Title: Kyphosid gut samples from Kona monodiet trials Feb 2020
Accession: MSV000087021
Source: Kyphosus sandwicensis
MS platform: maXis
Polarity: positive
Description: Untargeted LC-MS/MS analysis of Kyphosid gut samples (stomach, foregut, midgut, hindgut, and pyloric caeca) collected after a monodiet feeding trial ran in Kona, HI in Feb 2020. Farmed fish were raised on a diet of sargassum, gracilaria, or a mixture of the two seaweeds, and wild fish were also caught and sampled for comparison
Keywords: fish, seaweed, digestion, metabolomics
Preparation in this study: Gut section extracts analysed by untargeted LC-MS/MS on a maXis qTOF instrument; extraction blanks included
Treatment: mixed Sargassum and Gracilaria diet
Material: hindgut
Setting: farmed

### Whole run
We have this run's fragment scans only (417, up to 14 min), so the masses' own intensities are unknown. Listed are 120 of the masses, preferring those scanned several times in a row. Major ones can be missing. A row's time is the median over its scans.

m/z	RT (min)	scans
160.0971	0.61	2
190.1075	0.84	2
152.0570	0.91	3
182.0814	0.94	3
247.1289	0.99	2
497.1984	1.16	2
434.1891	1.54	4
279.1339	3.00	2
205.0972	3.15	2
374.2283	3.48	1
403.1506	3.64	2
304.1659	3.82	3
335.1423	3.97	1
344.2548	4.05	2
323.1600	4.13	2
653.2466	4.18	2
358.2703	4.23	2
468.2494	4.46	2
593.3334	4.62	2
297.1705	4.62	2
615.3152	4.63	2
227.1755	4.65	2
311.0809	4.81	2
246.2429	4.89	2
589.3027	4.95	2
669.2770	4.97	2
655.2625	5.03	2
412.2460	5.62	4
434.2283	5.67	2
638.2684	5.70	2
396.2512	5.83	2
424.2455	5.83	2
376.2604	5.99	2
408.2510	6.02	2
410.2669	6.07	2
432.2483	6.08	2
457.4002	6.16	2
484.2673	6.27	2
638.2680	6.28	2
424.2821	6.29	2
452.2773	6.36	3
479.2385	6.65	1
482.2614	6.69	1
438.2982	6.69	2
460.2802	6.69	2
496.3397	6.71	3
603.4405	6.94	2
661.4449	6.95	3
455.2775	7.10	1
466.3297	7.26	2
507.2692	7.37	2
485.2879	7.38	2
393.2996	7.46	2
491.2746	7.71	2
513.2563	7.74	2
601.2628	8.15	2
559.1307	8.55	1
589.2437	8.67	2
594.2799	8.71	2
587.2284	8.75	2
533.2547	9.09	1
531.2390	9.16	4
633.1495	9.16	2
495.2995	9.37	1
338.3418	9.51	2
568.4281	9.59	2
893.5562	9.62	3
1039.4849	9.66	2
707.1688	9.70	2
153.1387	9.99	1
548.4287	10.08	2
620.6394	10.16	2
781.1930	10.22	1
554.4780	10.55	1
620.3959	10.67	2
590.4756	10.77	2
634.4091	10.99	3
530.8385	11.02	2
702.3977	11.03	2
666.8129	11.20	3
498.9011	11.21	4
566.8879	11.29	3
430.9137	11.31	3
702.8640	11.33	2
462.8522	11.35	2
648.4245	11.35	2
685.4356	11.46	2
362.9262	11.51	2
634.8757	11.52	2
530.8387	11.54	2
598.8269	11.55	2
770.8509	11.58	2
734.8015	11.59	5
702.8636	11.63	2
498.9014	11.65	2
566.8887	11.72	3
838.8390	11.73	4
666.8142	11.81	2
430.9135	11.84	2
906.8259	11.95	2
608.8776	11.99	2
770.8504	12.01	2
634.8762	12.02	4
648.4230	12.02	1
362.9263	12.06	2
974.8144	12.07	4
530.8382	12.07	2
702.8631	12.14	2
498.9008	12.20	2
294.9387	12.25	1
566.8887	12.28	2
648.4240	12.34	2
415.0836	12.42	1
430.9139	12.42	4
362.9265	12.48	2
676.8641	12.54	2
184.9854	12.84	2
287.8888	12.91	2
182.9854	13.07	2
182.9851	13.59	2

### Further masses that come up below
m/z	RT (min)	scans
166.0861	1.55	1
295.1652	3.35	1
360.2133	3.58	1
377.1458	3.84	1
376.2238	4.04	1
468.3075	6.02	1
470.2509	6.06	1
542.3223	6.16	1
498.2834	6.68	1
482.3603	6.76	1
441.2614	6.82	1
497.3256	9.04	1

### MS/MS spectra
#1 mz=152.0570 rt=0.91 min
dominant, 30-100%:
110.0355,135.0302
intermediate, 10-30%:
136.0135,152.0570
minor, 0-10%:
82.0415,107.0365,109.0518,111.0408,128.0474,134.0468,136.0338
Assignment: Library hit: guanine; C5H5N5O; [M+H]+; Nc1nc(=O)c2[nH]cnc2[nH]1. Stereochemistry is not determined.
Peak assignments:
  152.0570 = C5H6N5O+ precursor
  135.0302 = C5H3N4O+
  134.0468 = C5H4N5+
  110.0355 = C4H4N3O+
  109.0518 = C4H5N4+

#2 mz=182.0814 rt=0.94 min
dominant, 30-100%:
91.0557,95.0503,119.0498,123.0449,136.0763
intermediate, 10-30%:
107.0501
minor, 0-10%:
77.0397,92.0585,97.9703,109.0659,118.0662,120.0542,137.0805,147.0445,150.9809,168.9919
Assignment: Neutral formula C9H11NO3 ([M+H]+); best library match Tyrosine, SMILES C(c1ccc(O)cc1)C(N)C(=O)O.
Peak assignments:
  147.0445 = C9H7O2+
  136.0763 = C8H10NO+ tyrosine immonium
  123.0449 = C7H7O2+
  119.0498 = C8H7O+
  118.0662 = C8H8N+
  109.0659 = C7H9O+ (piece *Cc1ccc(O)cc1)
  107.0501 = C7H7O+ hydroxybenzyl
  95.0503 = C6H7O+ (piece *c1ccc(O)cc1)
  77.0397 = C6H5+ phenyl

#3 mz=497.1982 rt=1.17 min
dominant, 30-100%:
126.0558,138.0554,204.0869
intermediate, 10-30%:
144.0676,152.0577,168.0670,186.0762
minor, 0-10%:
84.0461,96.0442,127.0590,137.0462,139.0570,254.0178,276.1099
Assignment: Level 2: (NAG)(NAM)-None | C19H32N2O13 | [M+H]+ | CC(=O)NC1C(OC2C(CO)OC(O)C(NC(C)=O)C2OC(C)C(=O)O)OC(CO)C(O)C1O.
Peak assignments:
  204.0869 = C8H14NO5+ HexNAc oxonium
  186.0762 = C8H12NO4+
  168.0670 = C8H10NO3+
  138.0554 = C7H8NO2+
  126.0558 = C6H8NO2+

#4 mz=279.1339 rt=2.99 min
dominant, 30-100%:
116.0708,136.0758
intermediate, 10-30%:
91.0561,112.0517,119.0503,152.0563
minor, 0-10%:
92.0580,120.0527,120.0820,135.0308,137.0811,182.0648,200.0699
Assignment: tyrosyl-proline, NC(Cc1ccc(O)cc1)C(=O)N1CCCC1C(=O)O or a close isomer (C14H18N2O4, [M+H]+). Confidence 0.93. Class: Carboxylic acids and derivatives.
Peak assignments:
  136.0758 = C8H10NO+
  120.0820 = C8H10N+
  119.0503 = C8H7O+
  116.0708 = C5H10NO2+

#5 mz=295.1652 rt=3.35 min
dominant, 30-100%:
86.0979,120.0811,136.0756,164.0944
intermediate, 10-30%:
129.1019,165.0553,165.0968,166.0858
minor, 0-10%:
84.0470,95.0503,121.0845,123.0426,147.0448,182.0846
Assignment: [M+H]+ of C15H22N2O4; probably H-Leu-Tyr-OH, CC(C)CC(N)C(=O)NC(Cc1ccc(O)cc1)C(=O)O or a near isomer. Confidence 0.71.
Peak assignments:
  165.0553 = C9H9O3+
  164.0944 = C9H12N2O+•
  147.0448 = C9H7O2+
  136.0756 = C8H10NO+
  129.1019 = C6H13N2O+
  120.0811 = C8H10N+
  95.0503 = C6H7O+
Possible structures for C15H22N2O4 [M+H]+ (probability):
  0.15 H-Leu-Tyr-OH, CC(C)CC(N)C(=O)NC(Cc1ccc(O)cc1)C(=O)O
  0.08 Ile-Tyr, CCC(C)C(N)C(=O)NC(Cc1ccc(O)cc1)C(=O)O
  0.04 2-(6-aminohexanoylamino)-3-(4-hydroxyphenyl)propanoic acid, NCCCCCC(=O)NC(Cc1ccc(O)cc1)C(=O)O
  0.73 none of these

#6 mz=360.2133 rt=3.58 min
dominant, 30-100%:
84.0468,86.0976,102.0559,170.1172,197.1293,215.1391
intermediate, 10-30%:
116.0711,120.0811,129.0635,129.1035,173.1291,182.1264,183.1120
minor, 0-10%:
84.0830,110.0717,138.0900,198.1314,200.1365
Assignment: Tentatively Glu-Val-Leu, CC(C)CC(NC(=O)C(NC(=O)C(N)CCC(=O)O)C(C)C)C(=O)O or a related isomer (C16H29N3O6, [M+H]+). A better scan would help confirm this. Confidence 0.50.
Peak assignments:
  215.1391 = C10H19N2O3+
  197.1293 = C10H17N2O2+
  173.1291 = C8H17N2O2+
  170.1172 = C9H16NO2+
  129.1035 = C6H13N2O+
  120.0811 = C8H10N+
  116.0711 = C5H10NO2+
  110.0717 = C5H8N3+
  102.0559 = C4H8NO2+
  86.0976 = C5H12N+
Possible structures for C16H29N3O6 [M+H]+ (probability):
  0.10 Glu-Val-Leu, CC(C)CC(NC(=O)C(NC(=O)C(N)CCC(=O)O)C(C)C)C(=O)O
  0.08 Glu-Leu-Val, CC(C)CC(NC(=O)C(N)CCC(=O)O)C(=O)NC(C(=O)O)C(C)C
  0.04 Glu-Val-Ile, CCC(C)C(NC(=O)C(NC(=O)C(N)CCC(=O)O)C(C)C)C(=O)O
  0.03 Glu-Ile-Val, CCC(C)C(NC(=O)C(N)CCC(=O)O)C(=O)NC(C(=O)O)C(C)C
  0.75 none of these

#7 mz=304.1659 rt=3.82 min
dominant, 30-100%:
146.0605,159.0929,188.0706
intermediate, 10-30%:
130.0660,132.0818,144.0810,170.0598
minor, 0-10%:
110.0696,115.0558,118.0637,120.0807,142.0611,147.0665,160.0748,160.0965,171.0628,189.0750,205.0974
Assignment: Tentatively Val-trp, CC(C)C(N)C(=O)NC(Cc1c[nH]c2ccccc12)C(=O)O or a related isomer (C16H21N3O3, [M+H]+). Confidence 0.62.
Peak assignments:
  205.0974 = C11H13N2O2+
  188.0706 = C11H10NO2+
  170.0598 = C11H8NO+
  159.0929 = C10H11N2+
  146.0605 = C9H8NO+
  144.0810 = C10H10N+
  142.0611 = C5H8N3O2+
  132.0818 = C9H10N+
  130.0660 = C9H8N+
  120.0807 = C8H10N+

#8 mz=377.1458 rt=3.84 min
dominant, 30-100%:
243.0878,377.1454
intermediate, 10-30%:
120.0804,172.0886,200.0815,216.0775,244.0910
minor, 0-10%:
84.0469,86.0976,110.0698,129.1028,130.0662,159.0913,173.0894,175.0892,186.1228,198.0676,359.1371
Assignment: Riboflavin, Cc1cc2nc3c(=O)[nH]c(=O)nc-3n(CC(O)C(O)C(O)CO)c2cc1C; C17H20N4O6, [M+H]+. No standard was run. Confidence 0.90.
Peak assignments:
  377.1454 = C17H21N4O6+ precursor
  359.1371 = C17H19N4O5+
  216.0775 = C11H10N3O2+
  198.0676 = C11H8N3O+
  172.0886 = C12H12O+•
  159.0913 = C10H11N2+
  130.0662 = C9H8N+
  129.1028 = C6H13N2O+
  120.0804 = C8H10N+
  86.0976 = C5H12N+
Possible structures for C17H20N4O6 [M+H]+ (probability):
  0.90 Riboflavin, Cc1cc2nc3c(=O)[nH]c(=O)nc-3n(CC(O)C(O)C(O)CO)c2cc1C
  0.10 none of these

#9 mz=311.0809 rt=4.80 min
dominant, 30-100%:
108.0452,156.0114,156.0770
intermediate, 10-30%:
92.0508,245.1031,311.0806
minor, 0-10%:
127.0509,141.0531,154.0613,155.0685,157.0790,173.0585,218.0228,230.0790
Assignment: Likely Sulfadimethoxine, COc1cc(NS(=O)(=O)c2ccc(N)cc2)nc(OC)n1 (C12H14N4O4S, [M+H]+). Confidence 0.79.
Peak assignments:
  311.0806 = C12H15N4O4S+ precursor
  218.0228 = C6H8N3O4S+ (piece *S(=O)(=O)Nc1cc(OC)nc(OC)n1)
  156.0770 = C6H10N3O2+ (piece *Nc1cc(OC)nc(OC)n1)
  156.0114 = C6H6NO2S+ (piece *S(=O)(=O)c1ccc(N)cc1)
  154.0613 = C6H8N3O2+ (piece *Nc1cc(OC)nc(OC)n1)
  108.0452 = C6H6NO+
  92.0508 = C6H6N+ (piece *c1ccc(N)cc1)
Possible structures for C12H14N4O4S [M+H]+ (probability):
  0.79 Sulfadimethoxine, COc1cc(NS(=O)(=O)c2ccc(N)cc2)nc(OC)n1
  0.09 sulphamoprine, COc1cc(OC)nc(NS(=O)(=O)c2ccc(N)cc2)n1
  0.05 Sulfadoxine, COc1ncnc(NS(=O)(=O)c2ccc(N)cc2)c1OC
  0.07 none of these

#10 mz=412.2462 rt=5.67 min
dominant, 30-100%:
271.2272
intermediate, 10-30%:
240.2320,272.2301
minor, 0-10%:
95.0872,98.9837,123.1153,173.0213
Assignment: LPE 13:0, C18H38NO7P, [M+H]+; lysophosphatidylethanolamine by its class-specific fragments.
Peak assignments:
  271.2272 = C16H31O3+
  240.2320 = C15H30NO+

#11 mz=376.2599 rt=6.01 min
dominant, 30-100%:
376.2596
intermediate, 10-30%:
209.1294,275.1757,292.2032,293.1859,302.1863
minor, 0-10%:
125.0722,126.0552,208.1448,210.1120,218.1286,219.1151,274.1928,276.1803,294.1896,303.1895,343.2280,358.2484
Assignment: Likely CC(C)(C)C(=O)Nc1cc(NC(=O)C(C)(C)C)cc(NC(=O)C(C)(C)C)c1 (C21H33N3O3, [M+H]+). Confidence 0.71.
Peak assignments:
  376.2596 = C21H34N3O3+ precursor
  302.1863 = C17H24N3O2+
  293.1859 = C16H25N2O3+
  292.2032 = C16H26N3O2+ (piece *Nc1cc(NC(=O)C(C)(C)C)cc(NC(=O)C(C)(C)C)c1)
  275.1757 = C16H23N2O2+ (piece *c1cc(NC(=O)C(C)(C)C)cc(NC(=O)C(C)(C)C)c1)
  218.1286 = C12H16N3O+
  209.1294 = C11H17N2O2+
  208.1448 = C11H18N3O+
  126.0552 = C6H8NO2+
  125.0722 = C6H9N2O+
Possible structures for C21H33N3O3 [M+H]+ (probability):
  0.71 CC(C)(C)C(=O)Nc1cc(NC(=O)C(C)(C)C)cc(NC(=O)C(C)(C)C)c1
  0.29 none of these

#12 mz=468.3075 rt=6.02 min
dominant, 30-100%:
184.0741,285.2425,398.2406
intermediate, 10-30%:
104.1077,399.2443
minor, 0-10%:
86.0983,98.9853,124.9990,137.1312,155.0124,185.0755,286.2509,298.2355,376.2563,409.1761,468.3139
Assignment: LPC 14:0, C22H46NO7P, [M+H]+; lysophosphatidylcholine by its class-specific fragments.
Peak assignments:
  468.3139 = C22H47NO7P+ precursor
  285.2425 = C17H33O3+
  184.0741 = C5H15NO4P+
  104.1077 = C5H14NO+
  98.9853 = H4O4P+

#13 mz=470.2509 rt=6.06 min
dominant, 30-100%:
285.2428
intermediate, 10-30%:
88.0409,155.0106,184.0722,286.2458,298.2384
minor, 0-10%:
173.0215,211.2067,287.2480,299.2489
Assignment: Probably LPS 14:0, C20H40NO9P, as [M+H]+. Confidence 0.73.
Peak assignments:
  298.2384 = C17H32NO3+
  285.2428 = C17H33O3+
  211.2067 = C14H27O+
  173.0215 = C3H10O6P+
  155.0106 = C3H8O5P+

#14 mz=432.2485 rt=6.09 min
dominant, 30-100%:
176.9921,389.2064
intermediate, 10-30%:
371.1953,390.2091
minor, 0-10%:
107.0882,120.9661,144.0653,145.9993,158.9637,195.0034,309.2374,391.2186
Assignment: Probably LPE O-14:1, C19H40NO6P, as [M+Na]+. Confidence 0.86.
Peak assignments:
  389.2064 = C17H35NaO6P+
  195.0034 = C3H9NaO6P+
  176.9921 = C3H7NaO5P+
  144.0653 = C6H10NO3+

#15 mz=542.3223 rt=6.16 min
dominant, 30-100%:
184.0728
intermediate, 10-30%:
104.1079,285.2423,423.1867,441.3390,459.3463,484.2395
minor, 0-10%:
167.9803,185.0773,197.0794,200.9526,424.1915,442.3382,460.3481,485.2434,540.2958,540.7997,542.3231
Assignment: Fragments are those of a lysophosphatidylcholine. Mass fits LPC 20:5, C28H48NO7P, as [M+H]+.
Peak assignments:
  542.3231 = C28H49NO7P+ precursor
  104.1079 = C5H14NO+

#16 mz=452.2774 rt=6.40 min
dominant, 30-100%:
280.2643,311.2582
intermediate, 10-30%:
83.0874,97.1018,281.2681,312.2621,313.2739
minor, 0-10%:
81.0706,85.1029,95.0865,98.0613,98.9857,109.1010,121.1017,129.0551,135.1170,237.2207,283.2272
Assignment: Lipid: LPE 16:1 (C21H42NO7P, [M+H]+). The chain is known only by its carbons and double bonds.
Peak assignments:
  313.2739 = C19H37O3+
  311.2582 = C19H35O3+
  283.2272 = C17H31O3+
  280.2643 = C18H34NO+
  135.1170 = C10H15+
  129.0551 = C6H9O3+
  121.1017 = C9H13+
  109.1010 = C8H13+
  98.0613 = C5H8NO+
  97.1018 = C7H13+
  95.0865 = C7H11+
  81.0706 = C6H9+

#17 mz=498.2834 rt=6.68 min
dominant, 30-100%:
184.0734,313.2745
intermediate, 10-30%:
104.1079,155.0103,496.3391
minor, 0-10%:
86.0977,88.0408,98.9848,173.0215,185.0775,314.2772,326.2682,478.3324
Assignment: Tentatively the lipid LPS 16:0 (C22H44NO9P, [M+H]+). Confidence 0.54.
Peak assignments:
  313.2745 = C19H37O3+
  184.0734 = C5H15NO4P+
  173.0215 = C3H10O6P+
  155.0103 = C3H8O5P+
  104.1079 = C5H14NO+

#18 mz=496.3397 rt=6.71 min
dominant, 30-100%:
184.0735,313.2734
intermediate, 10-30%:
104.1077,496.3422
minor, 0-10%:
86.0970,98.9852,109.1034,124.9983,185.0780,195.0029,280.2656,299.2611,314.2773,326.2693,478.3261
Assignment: Fragments are those of a lysophosphatidylcholine. Mass fits LPC 16:0, C24H50NO7P, as [M+H]+.
Peak assignments:
  496.3422 = C24H51NO7P+ precursor
  326.2693 = C19H36NO3+
  184.0735 = C5H15NO4P+
  104.1077 = C5H14NO+
  86.0970 = C5H12N+

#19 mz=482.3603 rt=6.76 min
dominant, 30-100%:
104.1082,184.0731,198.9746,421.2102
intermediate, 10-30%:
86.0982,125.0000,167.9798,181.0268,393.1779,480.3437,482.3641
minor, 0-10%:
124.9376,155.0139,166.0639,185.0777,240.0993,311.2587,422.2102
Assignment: Probably LPC O-16:0, C24H52NO6P, as [M+H]+. Confidence 0.78.
Peak assignments:
  482.3641 = C24H53NO6P+ precursor
  184.0731 = C5H15NO4P+
  181.0268 = C5H10O5P+
  166.0639 = C5H13NO3P+
  125.0000 = C2H6O4P+
  104.1082 = C5H14NO+

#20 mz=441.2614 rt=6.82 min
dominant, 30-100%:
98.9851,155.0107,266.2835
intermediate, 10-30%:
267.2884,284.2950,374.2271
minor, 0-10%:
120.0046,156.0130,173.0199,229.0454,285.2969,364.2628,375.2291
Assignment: Tentatively the lipid LPG O-14:1 (C20H41O8P, [M+H]+). This ion alone may not settle the call. Confidence 0.57.
Peak assignments:
  155.0107 = C3H8O5P+
  98.9851 = H4O4P+

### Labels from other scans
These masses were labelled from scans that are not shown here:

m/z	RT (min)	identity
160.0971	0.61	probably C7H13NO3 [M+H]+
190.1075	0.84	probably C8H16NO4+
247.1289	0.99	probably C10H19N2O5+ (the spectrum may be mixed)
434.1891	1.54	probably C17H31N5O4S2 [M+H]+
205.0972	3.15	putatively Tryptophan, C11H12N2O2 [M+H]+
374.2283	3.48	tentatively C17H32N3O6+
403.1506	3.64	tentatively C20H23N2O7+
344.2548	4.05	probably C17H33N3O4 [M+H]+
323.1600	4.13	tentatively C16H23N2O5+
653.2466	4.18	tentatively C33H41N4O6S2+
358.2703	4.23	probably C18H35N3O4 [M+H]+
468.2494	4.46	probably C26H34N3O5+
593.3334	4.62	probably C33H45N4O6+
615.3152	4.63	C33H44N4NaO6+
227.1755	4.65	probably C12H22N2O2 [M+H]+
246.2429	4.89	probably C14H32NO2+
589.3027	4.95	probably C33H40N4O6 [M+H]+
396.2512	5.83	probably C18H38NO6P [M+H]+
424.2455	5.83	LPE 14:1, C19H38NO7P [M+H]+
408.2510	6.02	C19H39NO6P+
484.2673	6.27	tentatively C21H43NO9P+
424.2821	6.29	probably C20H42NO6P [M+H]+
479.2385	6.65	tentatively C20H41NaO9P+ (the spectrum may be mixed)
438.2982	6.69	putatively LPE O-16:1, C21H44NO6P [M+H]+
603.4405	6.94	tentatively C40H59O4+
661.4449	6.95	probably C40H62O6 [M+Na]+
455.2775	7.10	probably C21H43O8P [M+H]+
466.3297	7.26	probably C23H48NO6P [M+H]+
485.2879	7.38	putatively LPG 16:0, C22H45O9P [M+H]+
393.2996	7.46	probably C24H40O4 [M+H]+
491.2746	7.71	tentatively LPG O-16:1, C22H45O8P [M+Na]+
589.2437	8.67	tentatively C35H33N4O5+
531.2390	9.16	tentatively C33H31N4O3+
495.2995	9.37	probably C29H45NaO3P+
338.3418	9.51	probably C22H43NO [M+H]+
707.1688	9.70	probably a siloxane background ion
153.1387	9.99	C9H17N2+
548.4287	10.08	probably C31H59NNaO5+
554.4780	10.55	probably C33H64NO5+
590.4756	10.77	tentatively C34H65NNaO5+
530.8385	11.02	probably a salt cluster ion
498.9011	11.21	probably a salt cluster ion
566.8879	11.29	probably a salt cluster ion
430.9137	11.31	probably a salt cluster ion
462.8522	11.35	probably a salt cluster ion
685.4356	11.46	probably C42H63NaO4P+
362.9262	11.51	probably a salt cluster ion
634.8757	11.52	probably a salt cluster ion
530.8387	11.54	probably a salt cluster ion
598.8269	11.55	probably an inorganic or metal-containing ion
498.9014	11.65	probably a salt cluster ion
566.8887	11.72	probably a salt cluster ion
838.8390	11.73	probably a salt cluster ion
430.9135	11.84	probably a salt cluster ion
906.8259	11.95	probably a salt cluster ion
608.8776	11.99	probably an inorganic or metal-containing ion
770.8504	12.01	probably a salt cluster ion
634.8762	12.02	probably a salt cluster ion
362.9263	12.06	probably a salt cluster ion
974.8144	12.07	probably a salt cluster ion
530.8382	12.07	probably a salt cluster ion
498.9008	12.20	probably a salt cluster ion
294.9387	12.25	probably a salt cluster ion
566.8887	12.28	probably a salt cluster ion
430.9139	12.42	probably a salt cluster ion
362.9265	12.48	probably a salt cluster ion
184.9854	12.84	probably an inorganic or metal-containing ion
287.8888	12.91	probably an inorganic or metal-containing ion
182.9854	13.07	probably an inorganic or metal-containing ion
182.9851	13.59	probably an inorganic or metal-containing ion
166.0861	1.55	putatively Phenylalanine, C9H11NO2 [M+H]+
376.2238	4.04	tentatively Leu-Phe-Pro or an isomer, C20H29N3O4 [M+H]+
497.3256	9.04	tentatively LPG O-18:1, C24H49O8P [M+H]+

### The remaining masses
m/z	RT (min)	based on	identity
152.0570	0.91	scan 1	putatively guanine, C5H5N5O [M+H]+
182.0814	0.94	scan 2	putatively Tyrosine, C9H11NO3 [M+H]+
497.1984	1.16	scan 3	putatively (NAG)(NAM)-None, C19H32N2O13 [M+H]+
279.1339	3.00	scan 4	tyrosyl-proline or an isomer, C14H18N2O4 [M+H]+
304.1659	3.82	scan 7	tentatively Val-trp or an isomer, C16H21N3O3 [M+H]+
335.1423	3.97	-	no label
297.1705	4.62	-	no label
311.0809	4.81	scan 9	likely Sulfadimethoxine, C12H14N4O4S [M+H]+, often an added standard
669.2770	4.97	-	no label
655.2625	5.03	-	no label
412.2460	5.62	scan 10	LPE 13:0, C18H38NO7P [M+H]+
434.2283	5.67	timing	probably [M+Na]+ of the molecule that gives 412.2460 (LPE 13:0)
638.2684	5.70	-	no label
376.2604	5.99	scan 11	likely CC(C)(C)C(=O)Nc1cc(NC(=O)C(C)(C)C)cc(NC(=O)C(C)(C)C)c1, C21H33N3O3 [M+H]+, usually a lab contaminant
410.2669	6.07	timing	probably [M+H]+ of the molecule that gives 432.2483 (likely LPE O-14:1)
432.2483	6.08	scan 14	likely LPE O-14:1, C19H40NO6P [M+Na]+
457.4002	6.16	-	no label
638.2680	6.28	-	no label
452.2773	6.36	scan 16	LPE 16:1, C21H42NO7P [M+H]+
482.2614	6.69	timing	probably [M+2Na-H]+ of the molecule that gives 438.2982 (putatively LPE O-16:1)
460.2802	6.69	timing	probably [M+Na]+ of the molecule that gives 438.2982 (putatively LPE O-16:1)
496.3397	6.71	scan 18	LPC 16:0, C24H50NO7P [M+H]+
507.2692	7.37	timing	probably [M+Na]+ of the molecule that gives 485.2879 (putatively LPG 16:0)
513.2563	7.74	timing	probably [M+2Na-H]+ of the molecule that gives 491.2746 (tentatively LPG O-16:1)
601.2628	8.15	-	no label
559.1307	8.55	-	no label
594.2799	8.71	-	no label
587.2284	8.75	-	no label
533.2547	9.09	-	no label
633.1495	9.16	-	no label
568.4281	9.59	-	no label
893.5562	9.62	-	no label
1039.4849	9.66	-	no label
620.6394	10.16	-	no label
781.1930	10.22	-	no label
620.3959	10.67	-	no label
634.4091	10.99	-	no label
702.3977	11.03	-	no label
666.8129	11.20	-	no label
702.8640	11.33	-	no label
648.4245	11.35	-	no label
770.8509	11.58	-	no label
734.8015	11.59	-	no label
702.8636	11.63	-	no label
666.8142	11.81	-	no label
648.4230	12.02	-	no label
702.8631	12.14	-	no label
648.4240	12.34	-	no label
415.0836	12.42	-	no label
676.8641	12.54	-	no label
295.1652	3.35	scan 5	likely H-Leu-Tyr-OH or an isomer, C15H22N2O4 [M+H]+
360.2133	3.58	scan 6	tentatively Glu-Val-Leu or an isomer, C16H29N3O6 [M+H]+
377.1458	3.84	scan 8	Riboflavin, C17H20N4O6 [M+H]+
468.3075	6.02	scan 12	LPC 14:0, C22H46NO7P [M+H]+
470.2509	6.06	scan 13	likely LPS 14:0, C20H40NO9P [M+H]+
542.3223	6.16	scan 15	LPC 20:5, C28H48NO7P [M+H]+
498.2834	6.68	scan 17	tentatively LPS 16:0, C22H44NO9P [M+H]+
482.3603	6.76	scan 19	likely LPC O-16:0, C24H52NO6P [M+H]+
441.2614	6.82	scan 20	tentatively LPG O-14:1, C20H41O8P [M+H]+

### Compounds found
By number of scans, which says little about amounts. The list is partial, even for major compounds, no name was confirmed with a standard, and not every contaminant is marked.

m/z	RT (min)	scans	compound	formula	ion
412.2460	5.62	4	LPE 13:0	C18H38NO7P	[M+H]+
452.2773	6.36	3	LPE 16:1	C21H42NO7P	[M+H]+
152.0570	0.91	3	putatively guanine	C5H5N5O	[M+H]+
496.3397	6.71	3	LPC 16:0	C24H50NO7P	[M+H]+
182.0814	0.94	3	putatively Tyrosine	C9H11NO3	[M+H]+
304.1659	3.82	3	tentatively Val-trp or an isomer	C16H21N3O3	[M+H]+
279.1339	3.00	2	tyrosyl-proline or an isomer	C14H18N2O4	[M+H]+
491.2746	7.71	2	tentatively LPG O-16:1	C22H45O8P	[M+Na]+
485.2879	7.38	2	putatively LPG 16:0	C22H45O9P	[M+H]+
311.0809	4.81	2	likely Sulfadimethoxine, often an added standard	C12H14N4O4S	[M+H]+
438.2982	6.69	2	putatively LPE O-16:1	C21H44NO6P	[M+H]+
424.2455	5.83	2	LPE 14:1	C19H38NO7P	[M+H]+
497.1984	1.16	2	putatively (NAG)(NAM)-None	C19H32N2O13	[M+H]+
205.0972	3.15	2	putatively Tryptophan	C11H12N2O2	[M+H]+
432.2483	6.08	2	likely LPE O-14:1	C19H40NO6P	[M+Na]+
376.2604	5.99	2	likely CC(C)(C)C(=O)Nc1cc(NC(=O)C(C)(C)C)cc(NC(=O)C(C)(C)C)c1, usually a lab contaminant	C21H33N3O3	[M+H]+
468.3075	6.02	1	LPC 14:0	C22H46NO7P	[M+H]+
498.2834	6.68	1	tentatively LPS 16:0	C22H44NO9P	[M+H]+
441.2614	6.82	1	tentatively LPG O-14:1	C20H41O8P	[M+H]+
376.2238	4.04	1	tentatively Leu-Phe-Pro or an isomer	C20H29N3O4	[M+H]+
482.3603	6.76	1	likely LPC O-16:0	C24H52NO6P	[M+H]+
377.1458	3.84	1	Riboflavin	C17H20N4O6	[M+H]+
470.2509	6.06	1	likely LPS 14:0	C20H40NO9P	[M+H]+
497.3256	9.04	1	tentatively LPG O-18:1	C24H49O8P	[M+H]+
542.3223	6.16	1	LPC 20:5	C28H48NO7P	[M+H]+
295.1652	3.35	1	likely H-Leu-Tyr-OH or an isomer	C15H22N2O4	[M+H]+
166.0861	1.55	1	putatively Phenylalanine	C9H11NO2	[M+H]+
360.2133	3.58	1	tentatively Glu-Val-Leu or an isomer	C16H29N3O6	[M+H]+